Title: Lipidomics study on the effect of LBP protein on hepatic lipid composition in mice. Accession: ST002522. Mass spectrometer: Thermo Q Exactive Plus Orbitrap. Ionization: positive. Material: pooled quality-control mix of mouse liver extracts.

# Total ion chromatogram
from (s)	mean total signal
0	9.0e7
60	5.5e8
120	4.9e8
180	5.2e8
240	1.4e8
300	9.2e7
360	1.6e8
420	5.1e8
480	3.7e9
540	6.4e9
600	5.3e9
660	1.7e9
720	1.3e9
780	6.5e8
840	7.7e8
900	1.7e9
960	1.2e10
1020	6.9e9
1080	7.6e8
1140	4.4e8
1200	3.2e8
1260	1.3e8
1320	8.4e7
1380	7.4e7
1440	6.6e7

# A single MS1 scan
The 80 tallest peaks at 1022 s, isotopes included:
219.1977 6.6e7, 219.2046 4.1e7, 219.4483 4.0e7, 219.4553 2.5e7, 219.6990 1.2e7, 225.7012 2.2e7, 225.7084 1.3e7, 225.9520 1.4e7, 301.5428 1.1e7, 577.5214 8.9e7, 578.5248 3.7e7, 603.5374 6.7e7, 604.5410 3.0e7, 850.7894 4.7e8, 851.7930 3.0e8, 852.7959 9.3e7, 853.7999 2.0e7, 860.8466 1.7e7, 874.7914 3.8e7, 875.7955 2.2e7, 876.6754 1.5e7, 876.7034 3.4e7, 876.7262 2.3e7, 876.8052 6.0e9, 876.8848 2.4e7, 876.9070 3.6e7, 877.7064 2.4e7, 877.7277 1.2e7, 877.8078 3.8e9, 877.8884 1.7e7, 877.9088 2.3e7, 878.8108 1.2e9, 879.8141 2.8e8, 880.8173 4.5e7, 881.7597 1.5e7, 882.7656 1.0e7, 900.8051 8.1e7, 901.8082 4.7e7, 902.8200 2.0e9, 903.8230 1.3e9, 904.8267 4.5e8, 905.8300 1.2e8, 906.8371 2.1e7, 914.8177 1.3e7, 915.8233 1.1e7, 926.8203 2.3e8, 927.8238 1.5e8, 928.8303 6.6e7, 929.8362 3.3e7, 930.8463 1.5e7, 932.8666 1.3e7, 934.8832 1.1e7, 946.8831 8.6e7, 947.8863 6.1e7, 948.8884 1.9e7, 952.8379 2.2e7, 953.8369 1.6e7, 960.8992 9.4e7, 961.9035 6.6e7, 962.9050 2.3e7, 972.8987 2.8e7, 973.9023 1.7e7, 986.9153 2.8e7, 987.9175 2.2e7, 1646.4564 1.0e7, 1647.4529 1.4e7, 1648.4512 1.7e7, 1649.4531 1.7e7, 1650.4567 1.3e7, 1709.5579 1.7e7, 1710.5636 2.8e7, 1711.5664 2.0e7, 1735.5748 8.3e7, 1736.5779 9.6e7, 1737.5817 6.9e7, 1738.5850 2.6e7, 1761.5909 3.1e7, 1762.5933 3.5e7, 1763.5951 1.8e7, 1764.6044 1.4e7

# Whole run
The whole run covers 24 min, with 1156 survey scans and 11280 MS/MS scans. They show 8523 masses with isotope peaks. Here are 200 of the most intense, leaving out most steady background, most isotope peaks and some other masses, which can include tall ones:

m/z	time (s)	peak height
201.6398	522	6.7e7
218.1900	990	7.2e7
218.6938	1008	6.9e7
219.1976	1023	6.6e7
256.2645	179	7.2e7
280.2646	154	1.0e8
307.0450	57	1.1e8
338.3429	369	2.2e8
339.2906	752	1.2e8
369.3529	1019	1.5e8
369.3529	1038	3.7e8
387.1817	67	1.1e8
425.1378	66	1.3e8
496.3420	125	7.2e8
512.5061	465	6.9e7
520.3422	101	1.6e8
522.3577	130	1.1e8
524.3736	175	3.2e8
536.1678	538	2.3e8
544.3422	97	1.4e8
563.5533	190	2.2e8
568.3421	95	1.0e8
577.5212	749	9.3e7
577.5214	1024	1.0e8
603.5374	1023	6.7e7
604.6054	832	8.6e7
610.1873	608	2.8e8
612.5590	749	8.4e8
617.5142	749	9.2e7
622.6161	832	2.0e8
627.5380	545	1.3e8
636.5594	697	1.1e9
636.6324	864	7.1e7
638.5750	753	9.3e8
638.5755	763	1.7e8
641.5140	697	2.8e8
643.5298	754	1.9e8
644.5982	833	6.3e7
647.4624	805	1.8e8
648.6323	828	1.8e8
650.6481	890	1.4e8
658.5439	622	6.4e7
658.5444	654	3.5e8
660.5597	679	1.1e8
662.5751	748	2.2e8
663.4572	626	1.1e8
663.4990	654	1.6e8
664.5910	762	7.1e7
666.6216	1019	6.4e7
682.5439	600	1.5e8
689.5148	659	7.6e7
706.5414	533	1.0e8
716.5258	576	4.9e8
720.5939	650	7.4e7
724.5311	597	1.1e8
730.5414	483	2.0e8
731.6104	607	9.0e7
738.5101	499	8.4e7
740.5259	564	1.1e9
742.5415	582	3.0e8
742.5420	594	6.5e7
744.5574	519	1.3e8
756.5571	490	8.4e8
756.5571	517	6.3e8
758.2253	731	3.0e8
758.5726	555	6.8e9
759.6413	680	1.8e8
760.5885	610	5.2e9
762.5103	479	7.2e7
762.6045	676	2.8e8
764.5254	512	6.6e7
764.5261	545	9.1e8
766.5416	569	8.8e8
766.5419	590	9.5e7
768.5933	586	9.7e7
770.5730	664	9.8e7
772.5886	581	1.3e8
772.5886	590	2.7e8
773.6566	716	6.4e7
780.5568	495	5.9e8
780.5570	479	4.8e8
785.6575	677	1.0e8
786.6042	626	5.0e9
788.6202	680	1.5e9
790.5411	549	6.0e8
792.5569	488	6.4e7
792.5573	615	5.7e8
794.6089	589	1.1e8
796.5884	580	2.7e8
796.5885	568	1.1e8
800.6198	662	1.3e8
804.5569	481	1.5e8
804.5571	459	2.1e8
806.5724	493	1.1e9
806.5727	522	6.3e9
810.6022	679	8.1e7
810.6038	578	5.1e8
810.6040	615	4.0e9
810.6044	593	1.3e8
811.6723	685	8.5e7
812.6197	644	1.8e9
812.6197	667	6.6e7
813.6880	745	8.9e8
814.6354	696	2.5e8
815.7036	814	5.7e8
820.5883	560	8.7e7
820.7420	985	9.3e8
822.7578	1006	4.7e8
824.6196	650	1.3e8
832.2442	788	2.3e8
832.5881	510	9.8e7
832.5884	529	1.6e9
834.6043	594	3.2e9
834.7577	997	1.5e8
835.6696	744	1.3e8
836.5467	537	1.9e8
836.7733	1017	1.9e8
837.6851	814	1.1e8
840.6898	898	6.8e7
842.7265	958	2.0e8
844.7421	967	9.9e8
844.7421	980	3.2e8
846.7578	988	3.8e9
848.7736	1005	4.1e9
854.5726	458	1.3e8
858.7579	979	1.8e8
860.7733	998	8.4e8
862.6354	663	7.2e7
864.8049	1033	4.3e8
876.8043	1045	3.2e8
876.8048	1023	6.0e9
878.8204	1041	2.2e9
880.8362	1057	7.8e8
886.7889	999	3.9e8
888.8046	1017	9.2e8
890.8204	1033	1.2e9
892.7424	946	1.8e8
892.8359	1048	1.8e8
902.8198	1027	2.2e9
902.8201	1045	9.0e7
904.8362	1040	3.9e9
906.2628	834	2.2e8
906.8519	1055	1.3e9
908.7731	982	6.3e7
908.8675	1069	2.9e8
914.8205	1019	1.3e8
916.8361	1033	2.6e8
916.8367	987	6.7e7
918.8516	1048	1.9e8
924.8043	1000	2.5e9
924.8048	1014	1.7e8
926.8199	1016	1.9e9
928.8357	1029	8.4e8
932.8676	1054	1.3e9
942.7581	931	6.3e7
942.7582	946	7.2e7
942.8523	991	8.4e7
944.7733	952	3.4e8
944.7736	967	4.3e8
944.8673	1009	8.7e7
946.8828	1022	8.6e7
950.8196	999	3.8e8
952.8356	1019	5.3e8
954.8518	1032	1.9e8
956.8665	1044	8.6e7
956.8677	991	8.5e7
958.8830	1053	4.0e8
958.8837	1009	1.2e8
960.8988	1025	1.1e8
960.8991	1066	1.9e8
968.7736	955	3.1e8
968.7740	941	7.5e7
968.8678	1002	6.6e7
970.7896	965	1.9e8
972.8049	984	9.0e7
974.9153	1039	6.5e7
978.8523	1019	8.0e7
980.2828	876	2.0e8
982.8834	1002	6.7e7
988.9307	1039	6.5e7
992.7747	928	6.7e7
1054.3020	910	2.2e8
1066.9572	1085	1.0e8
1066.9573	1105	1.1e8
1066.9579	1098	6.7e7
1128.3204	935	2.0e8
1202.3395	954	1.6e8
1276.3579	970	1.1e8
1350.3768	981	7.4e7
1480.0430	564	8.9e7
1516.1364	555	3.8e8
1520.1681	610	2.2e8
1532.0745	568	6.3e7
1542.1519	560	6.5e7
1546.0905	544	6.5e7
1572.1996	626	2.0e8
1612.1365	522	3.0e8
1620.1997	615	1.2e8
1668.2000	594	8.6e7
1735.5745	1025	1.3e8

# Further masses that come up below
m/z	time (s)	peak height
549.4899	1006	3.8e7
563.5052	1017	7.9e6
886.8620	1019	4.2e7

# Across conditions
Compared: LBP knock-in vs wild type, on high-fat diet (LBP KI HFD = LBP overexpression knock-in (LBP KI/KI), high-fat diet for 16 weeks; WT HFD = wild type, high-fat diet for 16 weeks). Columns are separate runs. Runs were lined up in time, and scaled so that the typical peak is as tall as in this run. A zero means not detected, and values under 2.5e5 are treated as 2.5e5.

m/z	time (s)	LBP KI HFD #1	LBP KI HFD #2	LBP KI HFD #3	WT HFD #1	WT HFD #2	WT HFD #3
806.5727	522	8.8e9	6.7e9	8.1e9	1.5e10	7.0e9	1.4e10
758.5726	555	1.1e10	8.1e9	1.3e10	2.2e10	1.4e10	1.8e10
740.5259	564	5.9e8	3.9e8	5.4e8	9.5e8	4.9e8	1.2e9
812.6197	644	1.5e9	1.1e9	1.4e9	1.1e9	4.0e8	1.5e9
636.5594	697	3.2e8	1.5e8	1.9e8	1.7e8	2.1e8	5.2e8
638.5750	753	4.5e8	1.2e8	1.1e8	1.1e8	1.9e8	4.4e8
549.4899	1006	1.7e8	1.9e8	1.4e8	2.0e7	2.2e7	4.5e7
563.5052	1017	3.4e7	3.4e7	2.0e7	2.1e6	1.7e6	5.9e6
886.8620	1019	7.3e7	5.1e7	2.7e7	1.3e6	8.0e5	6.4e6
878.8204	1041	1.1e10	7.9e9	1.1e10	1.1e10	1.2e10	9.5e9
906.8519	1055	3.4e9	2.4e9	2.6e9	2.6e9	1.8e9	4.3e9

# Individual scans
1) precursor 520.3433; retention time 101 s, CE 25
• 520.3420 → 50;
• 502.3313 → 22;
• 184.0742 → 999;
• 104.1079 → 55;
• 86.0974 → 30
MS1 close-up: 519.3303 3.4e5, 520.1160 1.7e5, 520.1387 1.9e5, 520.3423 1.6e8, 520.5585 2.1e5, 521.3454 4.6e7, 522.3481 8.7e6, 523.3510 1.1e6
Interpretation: lysophosphatidylcholine; LPC 18:2; C26H50NO7P; [M+H]+.
Peak formulas, by exact mass: m/z 104.1079 C5H14NO+; m/z 184.0742 C5H15NO4P+; m/z 520.3420 C26H51NO7P+ (precursor)

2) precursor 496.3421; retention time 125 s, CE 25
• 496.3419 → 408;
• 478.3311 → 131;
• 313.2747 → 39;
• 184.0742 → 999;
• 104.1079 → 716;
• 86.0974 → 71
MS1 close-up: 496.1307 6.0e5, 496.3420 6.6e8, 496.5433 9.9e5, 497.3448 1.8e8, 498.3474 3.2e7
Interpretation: LPC 16:0, C24H50NO7P, [M+H]+; lysophosphatidylcholine by its class-specific fragments.
Peak formulas, by exact mass: m/z 86.0974 C5H12N+; m/z 104.1079 C5H14NO+; m/z 184.0742 C5H15NO4P+; m/z 478.3311 C24H49NO6P+; m/z 496.3419 C24H51NO7P+ (precursor)

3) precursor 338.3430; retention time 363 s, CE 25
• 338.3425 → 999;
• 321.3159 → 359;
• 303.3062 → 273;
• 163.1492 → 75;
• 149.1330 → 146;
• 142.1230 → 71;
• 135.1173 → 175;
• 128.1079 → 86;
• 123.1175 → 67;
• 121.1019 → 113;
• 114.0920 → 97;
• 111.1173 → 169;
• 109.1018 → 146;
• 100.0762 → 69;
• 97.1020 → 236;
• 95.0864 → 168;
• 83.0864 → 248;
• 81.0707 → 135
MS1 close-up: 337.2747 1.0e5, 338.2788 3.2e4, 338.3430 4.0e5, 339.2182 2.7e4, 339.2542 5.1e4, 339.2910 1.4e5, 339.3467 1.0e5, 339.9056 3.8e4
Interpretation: FA 22:1 amide, C22H43NO, [M+H]+ (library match).
Peak formulas, by exact mass: m/z 81.0707 C6H9+; m/z 83.0864 C6H11+; m/z 95.0864 C7H11+; m/z 97.1020 C7H13+; m/z 100.0762 C5H10NO+; m/z 109.1018 C8H13+; m/z 111.1173 C8H15+; m/z 114.0920 C6H12NO+; m/z 123.1175 C9H15+; m/z 128.1079 C7H14NO+; m/z 135.1173 C10H15+; m/z 142.1230 C8H16NO+; m/z 149.1330 C11H17+; m/z 163.1492 C12H19+; m/z 303.3062 C22H39+; m/z 338.3425 C22H44NO+ (precursor)

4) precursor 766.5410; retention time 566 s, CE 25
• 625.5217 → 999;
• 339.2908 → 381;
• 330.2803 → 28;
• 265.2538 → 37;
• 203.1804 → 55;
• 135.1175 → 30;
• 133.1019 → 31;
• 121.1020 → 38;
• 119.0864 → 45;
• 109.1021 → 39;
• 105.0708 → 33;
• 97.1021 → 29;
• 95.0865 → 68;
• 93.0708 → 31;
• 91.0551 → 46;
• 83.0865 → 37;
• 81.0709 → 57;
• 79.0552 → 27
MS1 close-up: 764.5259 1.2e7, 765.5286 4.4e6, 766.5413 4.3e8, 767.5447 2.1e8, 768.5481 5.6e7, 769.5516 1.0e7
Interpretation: Level 3: PE 38:5 | C43H76NO8P | [M+H]+.
Peak formulas, by exact mass: m/z 81.0709 C6H9+; m/z 91.0551 C7H7+; m/z 95.0865 C7H11+; m/z 119.0864 C9H11+; m/z 203.1804 C15H23+; m/z 339.2908 C21H39O3+

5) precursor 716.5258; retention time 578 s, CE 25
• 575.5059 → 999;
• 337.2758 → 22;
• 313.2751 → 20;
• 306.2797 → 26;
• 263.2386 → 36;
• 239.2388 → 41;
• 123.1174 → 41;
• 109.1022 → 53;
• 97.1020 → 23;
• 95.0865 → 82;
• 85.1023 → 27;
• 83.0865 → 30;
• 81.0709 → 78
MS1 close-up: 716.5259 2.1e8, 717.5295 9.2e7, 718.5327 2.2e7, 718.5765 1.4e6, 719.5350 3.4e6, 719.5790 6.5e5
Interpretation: Lipid: PE 34:2 (C39H74NO8P, [M+H]+).
Peak formulas, by exact mass: m/z 81.0709 C6H9+; m/z 95.0865 C7H11+; m/z 109.1022 C8H13+; m/z 123.1174 C9H15+; m/z 239.2388 C16H31O+; m/z 575.5059 C37H67O4+

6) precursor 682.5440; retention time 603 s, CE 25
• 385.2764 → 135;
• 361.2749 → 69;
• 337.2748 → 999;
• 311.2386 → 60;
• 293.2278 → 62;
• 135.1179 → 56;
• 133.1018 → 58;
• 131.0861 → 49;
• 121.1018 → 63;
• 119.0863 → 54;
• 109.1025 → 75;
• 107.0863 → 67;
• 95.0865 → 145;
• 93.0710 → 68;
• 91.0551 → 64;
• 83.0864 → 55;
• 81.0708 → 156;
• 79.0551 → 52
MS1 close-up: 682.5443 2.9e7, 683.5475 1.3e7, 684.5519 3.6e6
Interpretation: Lipid: DG 40:8 (C43H68O5, [M+NH4]+).
Peak formulas, by exact mass: m/z 79.0551 C6H7+; m/z 81.0708 C6H9+; m/z 83.0864 C6H11+; m/z 91.0551 C7H7+; m/z 93.0710 C7H9+; m/z 95.0865 C7H11+; m/z 107.0863 C8H11+; m/z 109.1025 C8H13+; m/z 119.0863 C9H11+; m/z 131.0861 C10H11+; m/z 133.1018 C10H13+; m/z 135.1179 C10H15+; m/z 293.2278 C22H29+; m/z 311.2386 C22H31O+; m/z 385.2764 C25H37O3+

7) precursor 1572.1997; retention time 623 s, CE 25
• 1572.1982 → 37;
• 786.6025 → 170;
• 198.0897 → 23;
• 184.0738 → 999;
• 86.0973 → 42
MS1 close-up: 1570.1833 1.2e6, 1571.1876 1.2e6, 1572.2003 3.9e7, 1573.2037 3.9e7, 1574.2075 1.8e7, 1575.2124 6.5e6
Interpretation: Lipid PC 36:2 (C44H84NO8P, [2M+H]+); chains and positions are not fixed. Another ion of the same compound would help confirm this.
Peak formulas, by exact mass: m/z 86.0973 C5H12N+; m/z 1572.1982 C88H169N2O16P2+ (precursor)

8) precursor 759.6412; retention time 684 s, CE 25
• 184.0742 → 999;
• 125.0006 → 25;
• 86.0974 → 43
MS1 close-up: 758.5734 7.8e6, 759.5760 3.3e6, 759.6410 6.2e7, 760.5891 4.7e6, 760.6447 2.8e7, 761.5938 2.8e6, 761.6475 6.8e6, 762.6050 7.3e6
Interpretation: Lipid SM 38:1;O2 (C43H87N2O6P, [M+H]+); chains and positions are not fixed.
Peak formulas, by exact mass: m/z 86.0974 C5H12N+; m/z 184.0742 C5H15NO4P+

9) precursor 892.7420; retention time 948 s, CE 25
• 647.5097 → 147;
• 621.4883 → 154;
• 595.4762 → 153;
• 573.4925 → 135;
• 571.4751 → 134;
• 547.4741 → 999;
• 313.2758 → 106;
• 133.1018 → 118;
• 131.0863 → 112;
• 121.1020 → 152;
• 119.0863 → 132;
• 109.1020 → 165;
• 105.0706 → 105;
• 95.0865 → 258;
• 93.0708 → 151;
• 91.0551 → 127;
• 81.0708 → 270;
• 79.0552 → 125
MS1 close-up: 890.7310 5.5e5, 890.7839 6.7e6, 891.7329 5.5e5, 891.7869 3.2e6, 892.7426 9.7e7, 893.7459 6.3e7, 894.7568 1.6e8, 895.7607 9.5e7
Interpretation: Level 3: TG 54:8 | C57H94O6 | [M+NH4]+.
Peak formulas, by exact mass: m/z 79.0552 C6H7+; m/z 81.0708 C6H9+; m/z 91.0551 C7H7+; m/z 93.0708 C7H9+; m/z 95.0865 C7H11+; m/z 105.0706 C8H9+; m/z 109.1020 C8H13+; m/z 119.0863 C9H11+; m/z 131.0863 C10H11+; m/z 133.1018 C10H13+; m/z 313.2758 C19H37O3+; m/z 571.4751 C37H63O4+; m/z 573.4925 C37H65O4+; m/z 595.4762 C39H63O4+; m/z 647.5097 C43H67O4+

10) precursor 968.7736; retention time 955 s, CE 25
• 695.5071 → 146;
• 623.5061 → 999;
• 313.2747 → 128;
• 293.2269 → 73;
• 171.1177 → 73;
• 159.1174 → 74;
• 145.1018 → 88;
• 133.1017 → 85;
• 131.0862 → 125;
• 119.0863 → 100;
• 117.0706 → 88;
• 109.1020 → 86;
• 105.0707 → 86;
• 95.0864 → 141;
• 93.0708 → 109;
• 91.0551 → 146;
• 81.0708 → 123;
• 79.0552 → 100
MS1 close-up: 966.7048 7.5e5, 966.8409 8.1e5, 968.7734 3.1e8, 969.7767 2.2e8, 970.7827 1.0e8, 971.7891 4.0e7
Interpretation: Lipid: TG 60:12 (C63H98O6, [M+NH4]+). Only the total of carbons and double bonds is known.
Peak formulas, by exact mass: m/z 79.0552 C6H7+; m/z 81.0708 C6H9+; m/z 91.0551 C7H7+; m/z 93.0708 C7H9+; m/z 95.0864 C7H11+; m/z 105.0707 C8H9+; m/z 109.1020 C8H13+; m/z 117.0706 C9H9+; m/z 119.0863 C9H11+; m/z 131.0862 C10H11+; m/z 133.1017 C10H13+; m/z 145.1018 C11H13+; m/z 159.1174 C12H15+; m/z 171.1177 C13H15+; m/z 623.5061 C41H67O4+; m/z 695.5071 C47H67O4+

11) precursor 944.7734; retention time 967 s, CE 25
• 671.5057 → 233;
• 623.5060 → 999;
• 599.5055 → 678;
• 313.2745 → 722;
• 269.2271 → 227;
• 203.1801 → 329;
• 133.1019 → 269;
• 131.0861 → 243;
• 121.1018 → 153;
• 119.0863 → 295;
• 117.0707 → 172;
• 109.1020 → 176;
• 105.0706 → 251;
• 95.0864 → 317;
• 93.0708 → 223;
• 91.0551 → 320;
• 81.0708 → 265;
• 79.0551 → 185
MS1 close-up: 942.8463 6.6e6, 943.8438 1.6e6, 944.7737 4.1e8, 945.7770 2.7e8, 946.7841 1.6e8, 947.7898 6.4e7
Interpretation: Lipid: TG 58:10 (C61H98O6, [M+NH4]+).
Peak formulas, by exact mass: m/z 79.0551 C6H7+; m/z 81.0708 C6H9+; m/z 91.0551 C7H7+; m/z 93.0708 C7H9+; m/z 95.0864 C7H11+; m/z 105.0706 C8H9+; m/z 109.1020 C8H13+; m/z 117.0707 C9H9+; m/z 119.0863 C9H11+; m/z 131.0861 C10H11+; m/z 133.1019 C10H13+; m/z 623.5060 C41H67O4+

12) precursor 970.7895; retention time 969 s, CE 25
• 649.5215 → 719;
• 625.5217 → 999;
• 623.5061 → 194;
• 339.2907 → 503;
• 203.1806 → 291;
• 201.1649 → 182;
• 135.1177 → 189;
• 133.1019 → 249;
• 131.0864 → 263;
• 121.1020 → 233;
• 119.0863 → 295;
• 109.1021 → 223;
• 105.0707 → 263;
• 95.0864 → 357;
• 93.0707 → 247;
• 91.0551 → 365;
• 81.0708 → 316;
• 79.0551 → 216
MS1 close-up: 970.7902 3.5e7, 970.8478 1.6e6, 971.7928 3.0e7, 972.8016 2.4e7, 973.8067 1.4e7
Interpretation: triacylglycerol; TG 60:11; C63H100O6; [M+NH4]+.
Peak formulas, by exact mass: m/z 79.0551 C6H7+; m/z 81.0708 C6H9+; m/z 91.0551 C7H7+; m/z 93.0707 C7H9+; m/z 95.0864 C7H11+; m/z 105.0707 C8H9+; m/z 109.1021 C8H13+; m/z 119.0863 C9H11+; m/z 131.0864 C10H11+; m/z 133.1019 C10H13+; m/z 135.1177 C10H15+; m/z 201.1649 C15H21+; m/z 203.1806 C15H23+; m/z 623.5061 C41H67O4+; m/z 625.5217 C41H69O4+

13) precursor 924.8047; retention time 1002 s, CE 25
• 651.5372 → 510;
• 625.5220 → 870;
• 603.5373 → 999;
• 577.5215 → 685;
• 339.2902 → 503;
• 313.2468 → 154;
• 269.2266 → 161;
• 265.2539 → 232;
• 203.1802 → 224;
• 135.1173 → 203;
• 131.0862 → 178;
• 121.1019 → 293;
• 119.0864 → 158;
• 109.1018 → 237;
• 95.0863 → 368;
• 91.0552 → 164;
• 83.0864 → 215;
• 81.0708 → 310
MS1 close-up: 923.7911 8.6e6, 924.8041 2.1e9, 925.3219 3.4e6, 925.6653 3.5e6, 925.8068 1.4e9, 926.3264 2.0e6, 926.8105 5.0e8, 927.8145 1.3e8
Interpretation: Lipid: TG 56:6 (C59H102O6, [M+NH4]+). Sum composition; the individual chains are not resolved.
Peak formulas, by exact mass: m/z 81.0708 C6H9+; m/z 83.0864 C6H11+; m/z 91.0552 C7H7+; m/z 95.0863 C7H11+; m/z 109.1018 C8H13+; m/z 119.0864 C9H11+; m/z 131.0862 C10H11+; m/z 135.1173 C10H15+; m/z 203.1802 C15H23+; m/z 265.2539 C18H33O+; m/z 577.5215 C37H69O4+; m/z 603.5373 C39H71O4+; m/z 625.5220 C41H69O4+

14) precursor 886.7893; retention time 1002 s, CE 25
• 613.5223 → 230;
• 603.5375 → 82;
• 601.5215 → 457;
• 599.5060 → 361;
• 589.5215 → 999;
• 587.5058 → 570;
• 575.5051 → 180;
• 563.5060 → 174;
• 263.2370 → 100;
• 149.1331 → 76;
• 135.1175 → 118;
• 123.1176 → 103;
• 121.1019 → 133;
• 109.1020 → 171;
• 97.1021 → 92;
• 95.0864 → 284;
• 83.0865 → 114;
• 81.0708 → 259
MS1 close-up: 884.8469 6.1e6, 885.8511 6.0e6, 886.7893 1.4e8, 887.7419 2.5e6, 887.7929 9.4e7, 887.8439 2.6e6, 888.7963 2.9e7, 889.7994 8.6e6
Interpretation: triacylglycerol; TG 53:4; C56H100O6; [M+NH4]+. Sum composition; the individual chains are not resolved.
Peak formulas, by exact mass: m/z 81.0708 C6H9+; m/z 83.0865 C6H11+; m/z 95.0864 C7H11+; m/z 97.1021 C7H13+; m/z 109.1020 C8H13+; m/z 123.1176 C9H15+; m/z 135.1175 C10H15+; m/z 149.1331 C11H17+; m/z 563.5060 C36H67O4+; m/z 587.5058 C38H67O4+; m/z 589.5215 C38H69O4+; m/z 599.5060 C39H67O4+; m/z 601.5215 C39H69O4+; m/z 603.5375 C39H71O4+; m/z 613.5223 C40H69O4+

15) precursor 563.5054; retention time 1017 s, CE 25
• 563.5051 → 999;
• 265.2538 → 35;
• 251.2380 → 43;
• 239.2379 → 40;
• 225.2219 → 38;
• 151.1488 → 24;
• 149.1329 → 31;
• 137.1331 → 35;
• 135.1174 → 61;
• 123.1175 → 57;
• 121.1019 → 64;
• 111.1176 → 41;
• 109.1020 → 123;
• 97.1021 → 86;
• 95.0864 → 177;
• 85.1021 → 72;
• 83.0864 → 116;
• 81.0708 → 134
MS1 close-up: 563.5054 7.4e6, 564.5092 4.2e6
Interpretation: C36H67O4+; most likely C36H68O5 as [M+H-H2O]+. No structure assigned.
Peak formulas, by exact mass: m/z 81.0708 C6H9+; m/z 83.0864 C6H11+; m/z 85.1021 C6H13+; m/z 95.0864 C7H11+; m/z 97.1021 C7H13+; m/z 109.1020 C8H13+; m/z 111.1176 C8H15+; m/z 123.1175 C9H15+; m/z 135.1174 C10H15+; m/z 137.1331 C10H17+; m/z 149.1329 C11H17+; m/z 151.1488 C11H19+; m/z 251.2380 C17H31O+; m/z 265.2538 C18H33O+; m/z 563.5051 C36H67O4+ (precursor)

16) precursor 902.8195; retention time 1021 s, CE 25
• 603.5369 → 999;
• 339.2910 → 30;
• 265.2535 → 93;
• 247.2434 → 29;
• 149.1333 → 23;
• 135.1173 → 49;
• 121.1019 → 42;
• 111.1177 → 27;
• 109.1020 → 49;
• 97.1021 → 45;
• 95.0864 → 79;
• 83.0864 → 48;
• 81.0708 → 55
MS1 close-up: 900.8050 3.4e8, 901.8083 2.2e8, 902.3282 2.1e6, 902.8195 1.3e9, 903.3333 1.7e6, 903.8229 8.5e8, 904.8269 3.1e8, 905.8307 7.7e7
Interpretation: [M+NH4]+ of TG 54:3, C57H104O6 (rule-based lipid annotation).
Peak formulas, by exact mass: m/z 81.0708 C6H9+; m/z 83.0864 C6H11+; m/z 95.0864 C7H11+; m/z 97.1021 C7H13+; m/z 109.1020 C8H13+; m/z 135.1173 C10H15+

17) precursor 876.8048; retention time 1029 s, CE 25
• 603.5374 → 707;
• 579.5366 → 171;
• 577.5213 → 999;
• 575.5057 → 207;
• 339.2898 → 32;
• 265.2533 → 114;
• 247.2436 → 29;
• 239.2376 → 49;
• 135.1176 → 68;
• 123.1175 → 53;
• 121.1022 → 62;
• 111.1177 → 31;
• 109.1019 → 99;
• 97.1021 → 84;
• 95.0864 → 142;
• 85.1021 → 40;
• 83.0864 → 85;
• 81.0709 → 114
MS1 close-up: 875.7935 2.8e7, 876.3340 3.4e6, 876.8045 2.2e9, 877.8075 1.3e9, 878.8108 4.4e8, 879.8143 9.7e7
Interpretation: Lipid: TG 52:2 (C55H102O6, [M+NH4]+).
Peak formulas, by exact mass: m/z 81.0709 C6H9+; m/z 83.0864 C6H11+; m/z 95.0864 C7H11+; m/z 97.1021 C7H13+; m/z 109.1019 C8H13+; m/z 123.1175 C9H15+; m/z 135.1176 C10H15+; m/z 603.5374 C39H71O4+

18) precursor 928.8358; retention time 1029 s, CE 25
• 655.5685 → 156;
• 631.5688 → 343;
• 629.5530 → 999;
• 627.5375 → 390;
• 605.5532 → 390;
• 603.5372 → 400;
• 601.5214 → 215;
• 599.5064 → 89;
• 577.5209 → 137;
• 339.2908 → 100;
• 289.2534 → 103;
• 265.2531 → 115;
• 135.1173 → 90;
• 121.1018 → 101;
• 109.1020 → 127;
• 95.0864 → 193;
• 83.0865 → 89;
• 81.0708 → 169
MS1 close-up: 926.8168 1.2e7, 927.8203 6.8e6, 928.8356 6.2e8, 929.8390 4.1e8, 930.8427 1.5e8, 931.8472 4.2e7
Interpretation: Lipid: TG 56:4 (C59H106O6, [M+NH4]+).
Peak formulas, by exact mass: m/z 81.0708 C6H9+; m/z 83.0865 C6H11+; m/z 95.0864 C7H11+; m/z 109.1020 C8H13+; m/z 135.1173 C10H15+; m/z 339.2908 C21H39O3+; m/z 599.5064 C39H67O4+; m/z 603.5372 C39H71O4+; m/z 605.5532 C39H73O4+; m/z 627.5375 C41H71O4+; m/z 629.5530 C41H73O4+; m/z 631.5688 C41H75O4+

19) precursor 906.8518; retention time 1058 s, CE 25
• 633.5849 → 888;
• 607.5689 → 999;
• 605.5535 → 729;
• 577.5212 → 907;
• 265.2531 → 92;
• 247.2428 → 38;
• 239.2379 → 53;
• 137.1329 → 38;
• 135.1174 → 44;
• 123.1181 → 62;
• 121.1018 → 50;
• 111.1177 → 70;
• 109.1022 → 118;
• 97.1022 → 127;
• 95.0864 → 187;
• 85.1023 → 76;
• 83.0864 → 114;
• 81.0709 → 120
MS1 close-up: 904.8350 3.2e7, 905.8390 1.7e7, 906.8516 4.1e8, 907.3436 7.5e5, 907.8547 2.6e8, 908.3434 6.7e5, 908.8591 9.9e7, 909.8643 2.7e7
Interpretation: [M+NH4]+ of TG 54:1, C57H108O6 (rule-based lipid annotation).
Peak formulas, by exact mass: m/z 81.0709 C6H9+; m/z 83.0864 C6H11+; m/z 85.1023 C6H13+; m/z 95.0864 C7H11+; m/z 97.1022 C7H13+; m/z 109.1022 C8H13+; m/z 111.1177 C8H15+; m/z 123.1181 C9H15+; m/z 135.1174 C10H15+; m/z 605.5535 C39H73O4+; m/z 607.5689 C39H75O4+; m/z 633.5849 C41H77O4+

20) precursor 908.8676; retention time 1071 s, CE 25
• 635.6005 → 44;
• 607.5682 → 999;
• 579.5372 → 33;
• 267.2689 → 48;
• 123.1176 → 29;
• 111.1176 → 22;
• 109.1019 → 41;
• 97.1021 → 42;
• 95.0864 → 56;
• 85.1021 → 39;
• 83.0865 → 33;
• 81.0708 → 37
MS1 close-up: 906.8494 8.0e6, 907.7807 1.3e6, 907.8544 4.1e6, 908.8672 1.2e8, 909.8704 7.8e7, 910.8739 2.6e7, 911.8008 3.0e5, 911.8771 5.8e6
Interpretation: Level 3: TG 54:0 | C57H110O6 | [M+NH4]+.
Peak formulas, by exact mass: m/z 95.0864 C7H11+; m/z 97.1021 C7H13+; m/z 109.1019 C8H13+; m/z 635.6005 C41H79O4+

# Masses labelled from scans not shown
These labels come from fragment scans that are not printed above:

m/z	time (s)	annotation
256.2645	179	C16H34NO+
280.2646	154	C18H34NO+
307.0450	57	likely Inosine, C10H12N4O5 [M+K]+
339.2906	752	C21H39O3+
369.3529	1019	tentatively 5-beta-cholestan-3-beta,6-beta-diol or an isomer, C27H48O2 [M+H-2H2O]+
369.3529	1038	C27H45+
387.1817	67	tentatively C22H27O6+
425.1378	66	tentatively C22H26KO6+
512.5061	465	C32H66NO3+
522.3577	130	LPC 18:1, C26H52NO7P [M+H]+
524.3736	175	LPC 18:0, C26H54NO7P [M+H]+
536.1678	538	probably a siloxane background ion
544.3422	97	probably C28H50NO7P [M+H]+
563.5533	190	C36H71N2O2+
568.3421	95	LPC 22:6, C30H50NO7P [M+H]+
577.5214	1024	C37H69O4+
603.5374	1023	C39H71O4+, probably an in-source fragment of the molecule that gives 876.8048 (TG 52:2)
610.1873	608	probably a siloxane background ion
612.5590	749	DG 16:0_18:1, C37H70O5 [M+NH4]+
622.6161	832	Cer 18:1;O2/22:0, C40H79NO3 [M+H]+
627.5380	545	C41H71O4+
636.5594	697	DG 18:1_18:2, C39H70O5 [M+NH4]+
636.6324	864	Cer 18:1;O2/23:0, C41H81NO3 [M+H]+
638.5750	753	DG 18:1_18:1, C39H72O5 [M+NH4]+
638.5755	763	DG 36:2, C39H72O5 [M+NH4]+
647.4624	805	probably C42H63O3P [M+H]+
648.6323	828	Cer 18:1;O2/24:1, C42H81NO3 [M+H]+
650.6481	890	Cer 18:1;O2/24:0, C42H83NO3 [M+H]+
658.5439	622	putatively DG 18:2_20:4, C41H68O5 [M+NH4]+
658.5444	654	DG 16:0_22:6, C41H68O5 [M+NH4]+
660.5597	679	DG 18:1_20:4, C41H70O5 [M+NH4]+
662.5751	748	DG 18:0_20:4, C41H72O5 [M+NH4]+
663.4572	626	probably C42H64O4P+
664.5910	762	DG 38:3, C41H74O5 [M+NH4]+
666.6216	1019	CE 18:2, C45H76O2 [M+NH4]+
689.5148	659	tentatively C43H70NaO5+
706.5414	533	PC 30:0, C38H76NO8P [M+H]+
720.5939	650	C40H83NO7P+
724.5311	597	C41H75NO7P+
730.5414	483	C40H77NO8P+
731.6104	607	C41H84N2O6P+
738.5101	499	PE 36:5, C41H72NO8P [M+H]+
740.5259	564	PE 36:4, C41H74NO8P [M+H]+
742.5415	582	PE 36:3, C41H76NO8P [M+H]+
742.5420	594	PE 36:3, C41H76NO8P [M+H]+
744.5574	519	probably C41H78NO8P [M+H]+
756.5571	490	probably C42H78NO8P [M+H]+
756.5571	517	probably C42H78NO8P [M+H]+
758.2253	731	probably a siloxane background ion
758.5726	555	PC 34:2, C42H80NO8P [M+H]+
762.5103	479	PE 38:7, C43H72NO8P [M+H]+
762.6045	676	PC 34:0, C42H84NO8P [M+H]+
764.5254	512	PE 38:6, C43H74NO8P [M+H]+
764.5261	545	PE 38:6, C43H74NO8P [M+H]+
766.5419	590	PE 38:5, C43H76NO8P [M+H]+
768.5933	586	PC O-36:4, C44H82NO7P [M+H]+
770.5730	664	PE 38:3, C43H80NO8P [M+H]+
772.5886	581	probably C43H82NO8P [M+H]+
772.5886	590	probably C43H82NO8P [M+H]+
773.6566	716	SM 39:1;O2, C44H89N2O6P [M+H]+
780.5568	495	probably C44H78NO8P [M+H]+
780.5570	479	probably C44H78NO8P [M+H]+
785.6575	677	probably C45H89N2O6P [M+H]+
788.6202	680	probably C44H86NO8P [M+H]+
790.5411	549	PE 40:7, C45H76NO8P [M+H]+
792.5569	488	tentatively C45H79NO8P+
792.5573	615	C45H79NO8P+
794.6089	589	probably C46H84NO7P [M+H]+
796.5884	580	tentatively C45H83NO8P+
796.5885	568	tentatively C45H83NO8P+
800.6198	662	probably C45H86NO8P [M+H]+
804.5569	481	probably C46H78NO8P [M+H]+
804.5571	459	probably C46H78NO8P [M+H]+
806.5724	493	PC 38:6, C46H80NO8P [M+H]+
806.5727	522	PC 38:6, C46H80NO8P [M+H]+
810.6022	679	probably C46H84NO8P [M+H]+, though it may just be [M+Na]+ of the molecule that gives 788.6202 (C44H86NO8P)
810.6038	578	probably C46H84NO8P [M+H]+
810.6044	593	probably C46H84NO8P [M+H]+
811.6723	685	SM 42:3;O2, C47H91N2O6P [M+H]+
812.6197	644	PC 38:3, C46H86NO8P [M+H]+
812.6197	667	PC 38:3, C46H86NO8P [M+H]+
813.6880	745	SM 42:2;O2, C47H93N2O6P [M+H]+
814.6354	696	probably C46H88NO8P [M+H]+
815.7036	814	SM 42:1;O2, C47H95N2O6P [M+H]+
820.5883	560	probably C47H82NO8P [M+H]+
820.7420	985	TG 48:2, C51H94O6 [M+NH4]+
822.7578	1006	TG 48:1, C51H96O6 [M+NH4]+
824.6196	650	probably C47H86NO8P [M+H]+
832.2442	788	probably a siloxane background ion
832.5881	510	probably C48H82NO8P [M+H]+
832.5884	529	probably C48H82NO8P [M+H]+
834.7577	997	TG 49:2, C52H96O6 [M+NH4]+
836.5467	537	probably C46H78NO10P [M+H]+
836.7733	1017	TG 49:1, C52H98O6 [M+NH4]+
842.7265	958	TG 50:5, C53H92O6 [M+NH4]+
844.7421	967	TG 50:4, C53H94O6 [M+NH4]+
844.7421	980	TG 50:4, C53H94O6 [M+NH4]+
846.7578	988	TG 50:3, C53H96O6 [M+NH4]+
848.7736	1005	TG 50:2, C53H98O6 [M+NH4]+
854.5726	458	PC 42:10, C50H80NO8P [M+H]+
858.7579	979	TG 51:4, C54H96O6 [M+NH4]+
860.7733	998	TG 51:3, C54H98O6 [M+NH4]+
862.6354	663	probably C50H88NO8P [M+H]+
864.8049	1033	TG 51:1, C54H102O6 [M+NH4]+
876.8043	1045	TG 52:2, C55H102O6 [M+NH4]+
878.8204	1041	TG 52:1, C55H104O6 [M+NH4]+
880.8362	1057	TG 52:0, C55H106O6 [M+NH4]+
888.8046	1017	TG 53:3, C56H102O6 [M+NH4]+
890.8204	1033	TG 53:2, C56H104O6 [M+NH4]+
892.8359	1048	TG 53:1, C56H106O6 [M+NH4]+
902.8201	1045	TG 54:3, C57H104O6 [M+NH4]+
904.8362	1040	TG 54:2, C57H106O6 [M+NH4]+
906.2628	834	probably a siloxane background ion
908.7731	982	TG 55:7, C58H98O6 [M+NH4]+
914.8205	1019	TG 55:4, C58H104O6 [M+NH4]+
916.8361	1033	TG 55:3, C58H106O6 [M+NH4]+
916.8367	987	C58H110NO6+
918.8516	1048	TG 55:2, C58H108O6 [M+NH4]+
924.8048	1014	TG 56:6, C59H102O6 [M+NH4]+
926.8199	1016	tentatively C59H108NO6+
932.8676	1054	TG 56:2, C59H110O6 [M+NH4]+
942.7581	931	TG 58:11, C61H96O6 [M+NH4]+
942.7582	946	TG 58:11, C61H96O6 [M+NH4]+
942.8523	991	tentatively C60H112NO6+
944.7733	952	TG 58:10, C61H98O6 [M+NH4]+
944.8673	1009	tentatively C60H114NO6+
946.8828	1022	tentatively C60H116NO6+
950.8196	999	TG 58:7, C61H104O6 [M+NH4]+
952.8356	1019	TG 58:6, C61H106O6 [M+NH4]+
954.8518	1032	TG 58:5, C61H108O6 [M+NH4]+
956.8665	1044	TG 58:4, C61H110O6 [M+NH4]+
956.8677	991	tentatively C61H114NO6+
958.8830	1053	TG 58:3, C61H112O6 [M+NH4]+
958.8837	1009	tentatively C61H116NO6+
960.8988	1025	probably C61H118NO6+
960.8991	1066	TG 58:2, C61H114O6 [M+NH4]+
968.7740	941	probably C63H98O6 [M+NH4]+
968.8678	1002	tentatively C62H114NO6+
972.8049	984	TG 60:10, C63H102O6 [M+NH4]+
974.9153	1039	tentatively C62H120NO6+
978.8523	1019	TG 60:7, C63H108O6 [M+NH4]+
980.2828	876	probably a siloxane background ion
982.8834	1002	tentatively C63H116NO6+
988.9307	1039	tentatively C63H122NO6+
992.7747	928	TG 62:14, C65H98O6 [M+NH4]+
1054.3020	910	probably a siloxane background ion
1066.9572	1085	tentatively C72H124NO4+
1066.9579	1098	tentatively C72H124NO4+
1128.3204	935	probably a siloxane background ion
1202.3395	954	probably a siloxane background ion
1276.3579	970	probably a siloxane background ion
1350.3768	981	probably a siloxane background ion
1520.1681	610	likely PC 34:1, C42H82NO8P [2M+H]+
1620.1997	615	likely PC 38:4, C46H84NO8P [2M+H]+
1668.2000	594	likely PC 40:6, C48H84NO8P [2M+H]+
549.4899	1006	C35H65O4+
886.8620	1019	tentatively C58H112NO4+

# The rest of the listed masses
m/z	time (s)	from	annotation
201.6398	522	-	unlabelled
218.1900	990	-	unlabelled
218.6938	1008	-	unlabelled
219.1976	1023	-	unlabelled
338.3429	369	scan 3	putatively FA 22:1 amide, C22H43NO [M+H]+, usually a lab contaminant
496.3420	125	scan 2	LPC 16:0, C24H50NO7P [M+H]+
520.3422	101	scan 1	LPC 18:2, C26H50NO7P [M+H]+
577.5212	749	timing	probably [M+H-H2O]+ of the molecule that gives 612.5590 (DG 16:0_18:1)
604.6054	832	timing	probably [M+H-H2O]+ of the molecule that gives 622.6161 (Cer 18:1;O2/22:0)
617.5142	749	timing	probably [M+Na]+ of the molecule that gives 612.5590 (DG 16:0_18:1)
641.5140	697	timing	probably [M+Na]+ of the molecule that gives 636.5594 (DG 18:1_18:2)
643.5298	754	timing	probably [M+Na]+ of the molecule that gives 638.5750 (DG 18:1_18:1)
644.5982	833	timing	probably [M+Na]+ of the molecule that gives 622.6161 (Cer 18:1;O2/22:0)
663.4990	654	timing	probably [M+Na]+ of the molecule that gives 658.5444 (DG 16:0_22:6)
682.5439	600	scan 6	DG 40:8, C43H68O5 [M+NH4]+
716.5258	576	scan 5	PE 34:2, C39H74NO8P [M+H]+
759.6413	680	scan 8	SM 38:1;O2, C43H87N2O6P [M+H]+
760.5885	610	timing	probably [M+H]+ of the molecule that gives 1520.1681 (likely PC 34:1)
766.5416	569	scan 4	PE 38:5, C43H76NO8P [M+H]+
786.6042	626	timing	probably [M+H]+ of the molecule that gives 1572.1996 (likely PC 36:2)
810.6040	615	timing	probably [M+H]+ of the molecule that gives 1620.1997 (likely PC 38:4)
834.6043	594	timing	probably [M+H]+ of the molecule that gives 1668.2000 (likely PC 40:6)
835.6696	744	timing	probably [M+Na]+ of the molecule that gives 813.6880 (SM 42:2;O2)
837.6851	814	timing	probably [M+Na]+ of the molecule that gives 815.7036 (SM 42:1;O2)
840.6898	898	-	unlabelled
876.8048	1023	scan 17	TG 52:2, C55H102O6 [M+NH4]+
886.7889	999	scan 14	TG 53:4, C56H100O6 [M+NH4]+
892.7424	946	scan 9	TG 54:8, C57H94O6 [M+NH4]+
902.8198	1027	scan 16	TG 54:3, C57H104O6 [M+NH4]+
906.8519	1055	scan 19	TG 54:1, C57H108O6 [M+NH4]+
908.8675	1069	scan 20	TG 54:0, C57H110O6 [M+NH4]+
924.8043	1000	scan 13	TG 56:6, C59H102O6 [M+NH4]+
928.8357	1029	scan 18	TG 56:4, C59H106O6 [M+NH4]+
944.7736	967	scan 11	TG 58:10, C61H98O6 [M+NH4]+
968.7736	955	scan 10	TG 60:12, C63H98O6 [M+NH4]+
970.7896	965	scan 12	TG 60:11, C63H100O6 [M+NH4]+
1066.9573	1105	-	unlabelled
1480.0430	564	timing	probably [2M+H]+ of the molecule that gives 740.5259 (PE 36:4)
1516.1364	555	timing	probably [2M+H]+ of the molecule that gives 758.5726 (PC 34:2)
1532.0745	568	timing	probably [2M+H]+ of the molecule that gives 766.5416 (PE 38:5)
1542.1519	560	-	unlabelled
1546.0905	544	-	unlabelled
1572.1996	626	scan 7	likely PC 36:2, C44H84NO8P [2M+H]+
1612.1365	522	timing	probably [2M+H]+ of the molecule that gives 806.5727 (PC 38:6)
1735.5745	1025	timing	probably [2M+NH4]+ of the molecule that gives 876.8048 (TG 52:2)
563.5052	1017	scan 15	probably C36H68O5 [M+H-H2O]+

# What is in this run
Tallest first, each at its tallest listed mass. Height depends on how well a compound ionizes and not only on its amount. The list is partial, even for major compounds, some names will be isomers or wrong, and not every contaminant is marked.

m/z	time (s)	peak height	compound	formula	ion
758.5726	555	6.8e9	PC 34:2	C42H80NO8P	[M+H]+
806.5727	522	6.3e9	PC 38:6	C46H80NO8P	[M+H]+
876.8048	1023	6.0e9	TG 52:2	C55H102O6	[M+NH4]+
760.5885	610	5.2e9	likely PC 34:1	C42H82NO8P	probably [M+H]+
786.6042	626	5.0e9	likely PC 36:2	C44H84NO8P	probably [M+H]+
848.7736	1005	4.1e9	TG 50:2	C53H98O6	[M+NH4]+
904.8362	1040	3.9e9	TG 54:2	C57H106O6	[M+NH4]+
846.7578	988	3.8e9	TG 50:3	C53H96O6	[M+NH4]+
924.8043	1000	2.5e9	TG 56:6	C59H102O6	[M+NH4]+
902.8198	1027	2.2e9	TG 54:3	C57H104O6	[M+NH4]+
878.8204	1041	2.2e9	TG 52:1	C55H104O6	[M+NH4]+
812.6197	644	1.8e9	PC 38:3	C46H86NO8P	[M+H]+
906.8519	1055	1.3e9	TG 54:1	C57H108O6	[M+NH4]+
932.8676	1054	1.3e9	TG 56:2	C59H110O6	[M+NH4]+
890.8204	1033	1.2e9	TG 53:2	C56H104O6	[M+NH4]+
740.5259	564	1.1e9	PE 36:4	C41H74NO8P	[M+H]+
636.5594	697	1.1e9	DG 18:1_18:2	C39H70O5	[M+NH4]+
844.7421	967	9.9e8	TG 50:4	C53H94O6	[M+NH4]+
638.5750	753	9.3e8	DG 18:1_18:1	C39H72O5	[M+NH4]+
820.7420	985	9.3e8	TG 48:2	C51H94O6	[M+NH4]+
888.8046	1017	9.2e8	TG 53:3	C56H102O6	[M+NH4]+
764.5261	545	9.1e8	PE 38:6	C43H74NO8P	[M+H]+
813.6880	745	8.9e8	SM 42:2;O2	C47H93N2O6P	[M+H]+
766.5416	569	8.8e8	PE 38:5	C43H76NO8P	[M+H]+
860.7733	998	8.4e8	TG 51:3	C54H98O6	[M+NH4]+
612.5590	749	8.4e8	DG 16:0_18:1	C37H70O5	[M+NH4]+
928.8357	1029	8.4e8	TG 56:4	C59H106O6	[M+NH4]+
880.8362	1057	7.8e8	TG 52:0	C55H106O6	[M+NH4]+
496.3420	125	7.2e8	LPC 16:0	C24H50NO7P	[M+H]+
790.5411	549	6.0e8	PE 40:7	C45H76NO8P	[M+H]+
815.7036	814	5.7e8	SM 42:1;O2	C47H95N2O6P	[M+H]+
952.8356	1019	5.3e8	TG 58:6	C61H106O6	[M+NH4]+
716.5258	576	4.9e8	PE 34:2	C39H74NO8P	[M+H]+
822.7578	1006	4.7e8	TG 48:1	C51H96O6	[M+NH4]+
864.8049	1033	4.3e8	TG 51:1	C54H102O6	[M+NH4]+
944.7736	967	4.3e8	TG 58:10	C61H98O6	[M+NH4]+
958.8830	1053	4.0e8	TG 58:3	C61H112O6	[M+NH4]+
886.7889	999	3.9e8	TG 53:4	C56H100O6	[M+NH4]+
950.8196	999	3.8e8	TG 58:7	C61H104O6	[M+NH4]+
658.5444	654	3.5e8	DG 16:0_22:6	C41H68O5	[M+NH4]+
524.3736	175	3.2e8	LPC 18:0	C26H54NO7P	[M+H]+
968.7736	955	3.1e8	TG 60:12	C63H98O6	[M+NH4]+
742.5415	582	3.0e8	PE 36:3	C41H76NO8P	[M+H]+
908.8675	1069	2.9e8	TG 54:0	C57H110O6	[M+NH4]+
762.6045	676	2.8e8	PC 34:0	C42H84NO8P	[M+H]+
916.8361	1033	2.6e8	TG 55:3	C58H106O6	[M+NH4]+
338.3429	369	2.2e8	putatively FA 22:1 amide, usually a lab contaminant	C22H43NO	[M+H]+
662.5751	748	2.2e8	DG 18:0_20:4	C41H72O5	[M+NH4]+
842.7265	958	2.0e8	TG 50:5	C53H92O6	[M+NH4]+
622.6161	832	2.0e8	Cer 18:1;O2/22:0	C40H79NO3	[M+H]+
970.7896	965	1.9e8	TG 60:11	C63H100O6	[M+NH4]+
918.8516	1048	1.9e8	TG 55:2	C58H108O6	[M+NH4]+
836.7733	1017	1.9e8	TG 49:1	C52H98O6	[M+NH4]+
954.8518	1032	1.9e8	TG 58:5	C61H108O6	[M+NH4]+
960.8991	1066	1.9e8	TG 58:2	C61H114O6	[M+NH4]+
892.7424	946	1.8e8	TG 54:8	C57H94O6	[M+NH4]+
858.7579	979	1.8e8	TG 51:4	C54H96O6	[M+NH4]+
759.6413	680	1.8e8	SM 38:1;O2	C43H87N2O6P	[M+H]+
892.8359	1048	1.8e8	TG 53:1	C56H106O6	[M+NH4]+
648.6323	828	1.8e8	Cer 18:1;O2/24:1	C42H81NO3	[M+H]+
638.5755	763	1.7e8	DG 36:2	C39H72O5	[M+NH4]+
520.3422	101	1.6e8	LPC 18:2	C26H50NO7P	[M+H]+
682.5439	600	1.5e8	DG 40:8	C43H68O5	[M+NH4]+
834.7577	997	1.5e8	TG 49:2	C52H96O6	[M+NH4]+
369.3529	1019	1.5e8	tentatively 5-beta-cholestan-3-beta,6-beta-diol or an isomer	C27H48O2	[M+H-2H2O]+
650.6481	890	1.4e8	Cer 18:1;O2/24:0	C42H83NO3	[M+H]+
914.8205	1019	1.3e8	TG 55:4	C58H104O6	[M+NH4]+
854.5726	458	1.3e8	PC 42:10	C50H80NO8P	[M+H]+

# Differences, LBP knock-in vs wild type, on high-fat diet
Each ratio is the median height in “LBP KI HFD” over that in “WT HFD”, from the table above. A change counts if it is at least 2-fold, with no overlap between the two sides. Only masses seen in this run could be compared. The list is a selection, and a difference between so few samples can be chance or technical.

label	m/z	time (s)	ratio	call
tentatively C58H112NO4+	886.8620	1019	39	higher in LBP KI HFD
probably C36H68O5 [M+H-H2O]+	563.5052	1017	16	higher in LBP KI HFD
C35H65O4+	549.4899	1006	7.7	higher in LBP KI HFD
PC 38:3, C46H86NO8P [M+H]+	812.6197	644	1.3	no clear change
TG 52:1, C55H104O6 [M+NH4]+	878.8204	1041	1	no clear change
TG 54:1, C57H108O6 [M+NH4]+	906.8519	1055	1	no clear change
DG 18:1_18:2, C39H70O5 [M+NH4]+	636.5594	697	0.9	no clear change
DG 18:1_18:1, C39H72O5 [M+NH4]+	638.5750	753	0.63	no clear change
PC 34:2, C42H80NO8P [M+H]+	758.5726	555	0.61	no clear change
PC 38:6, C46H80NO8P [M+H]+	806.5727	522	0.58	no clear change
PE 36:4, C41H74NO8P [M+H]+	740.5259	564	0.57	no clear change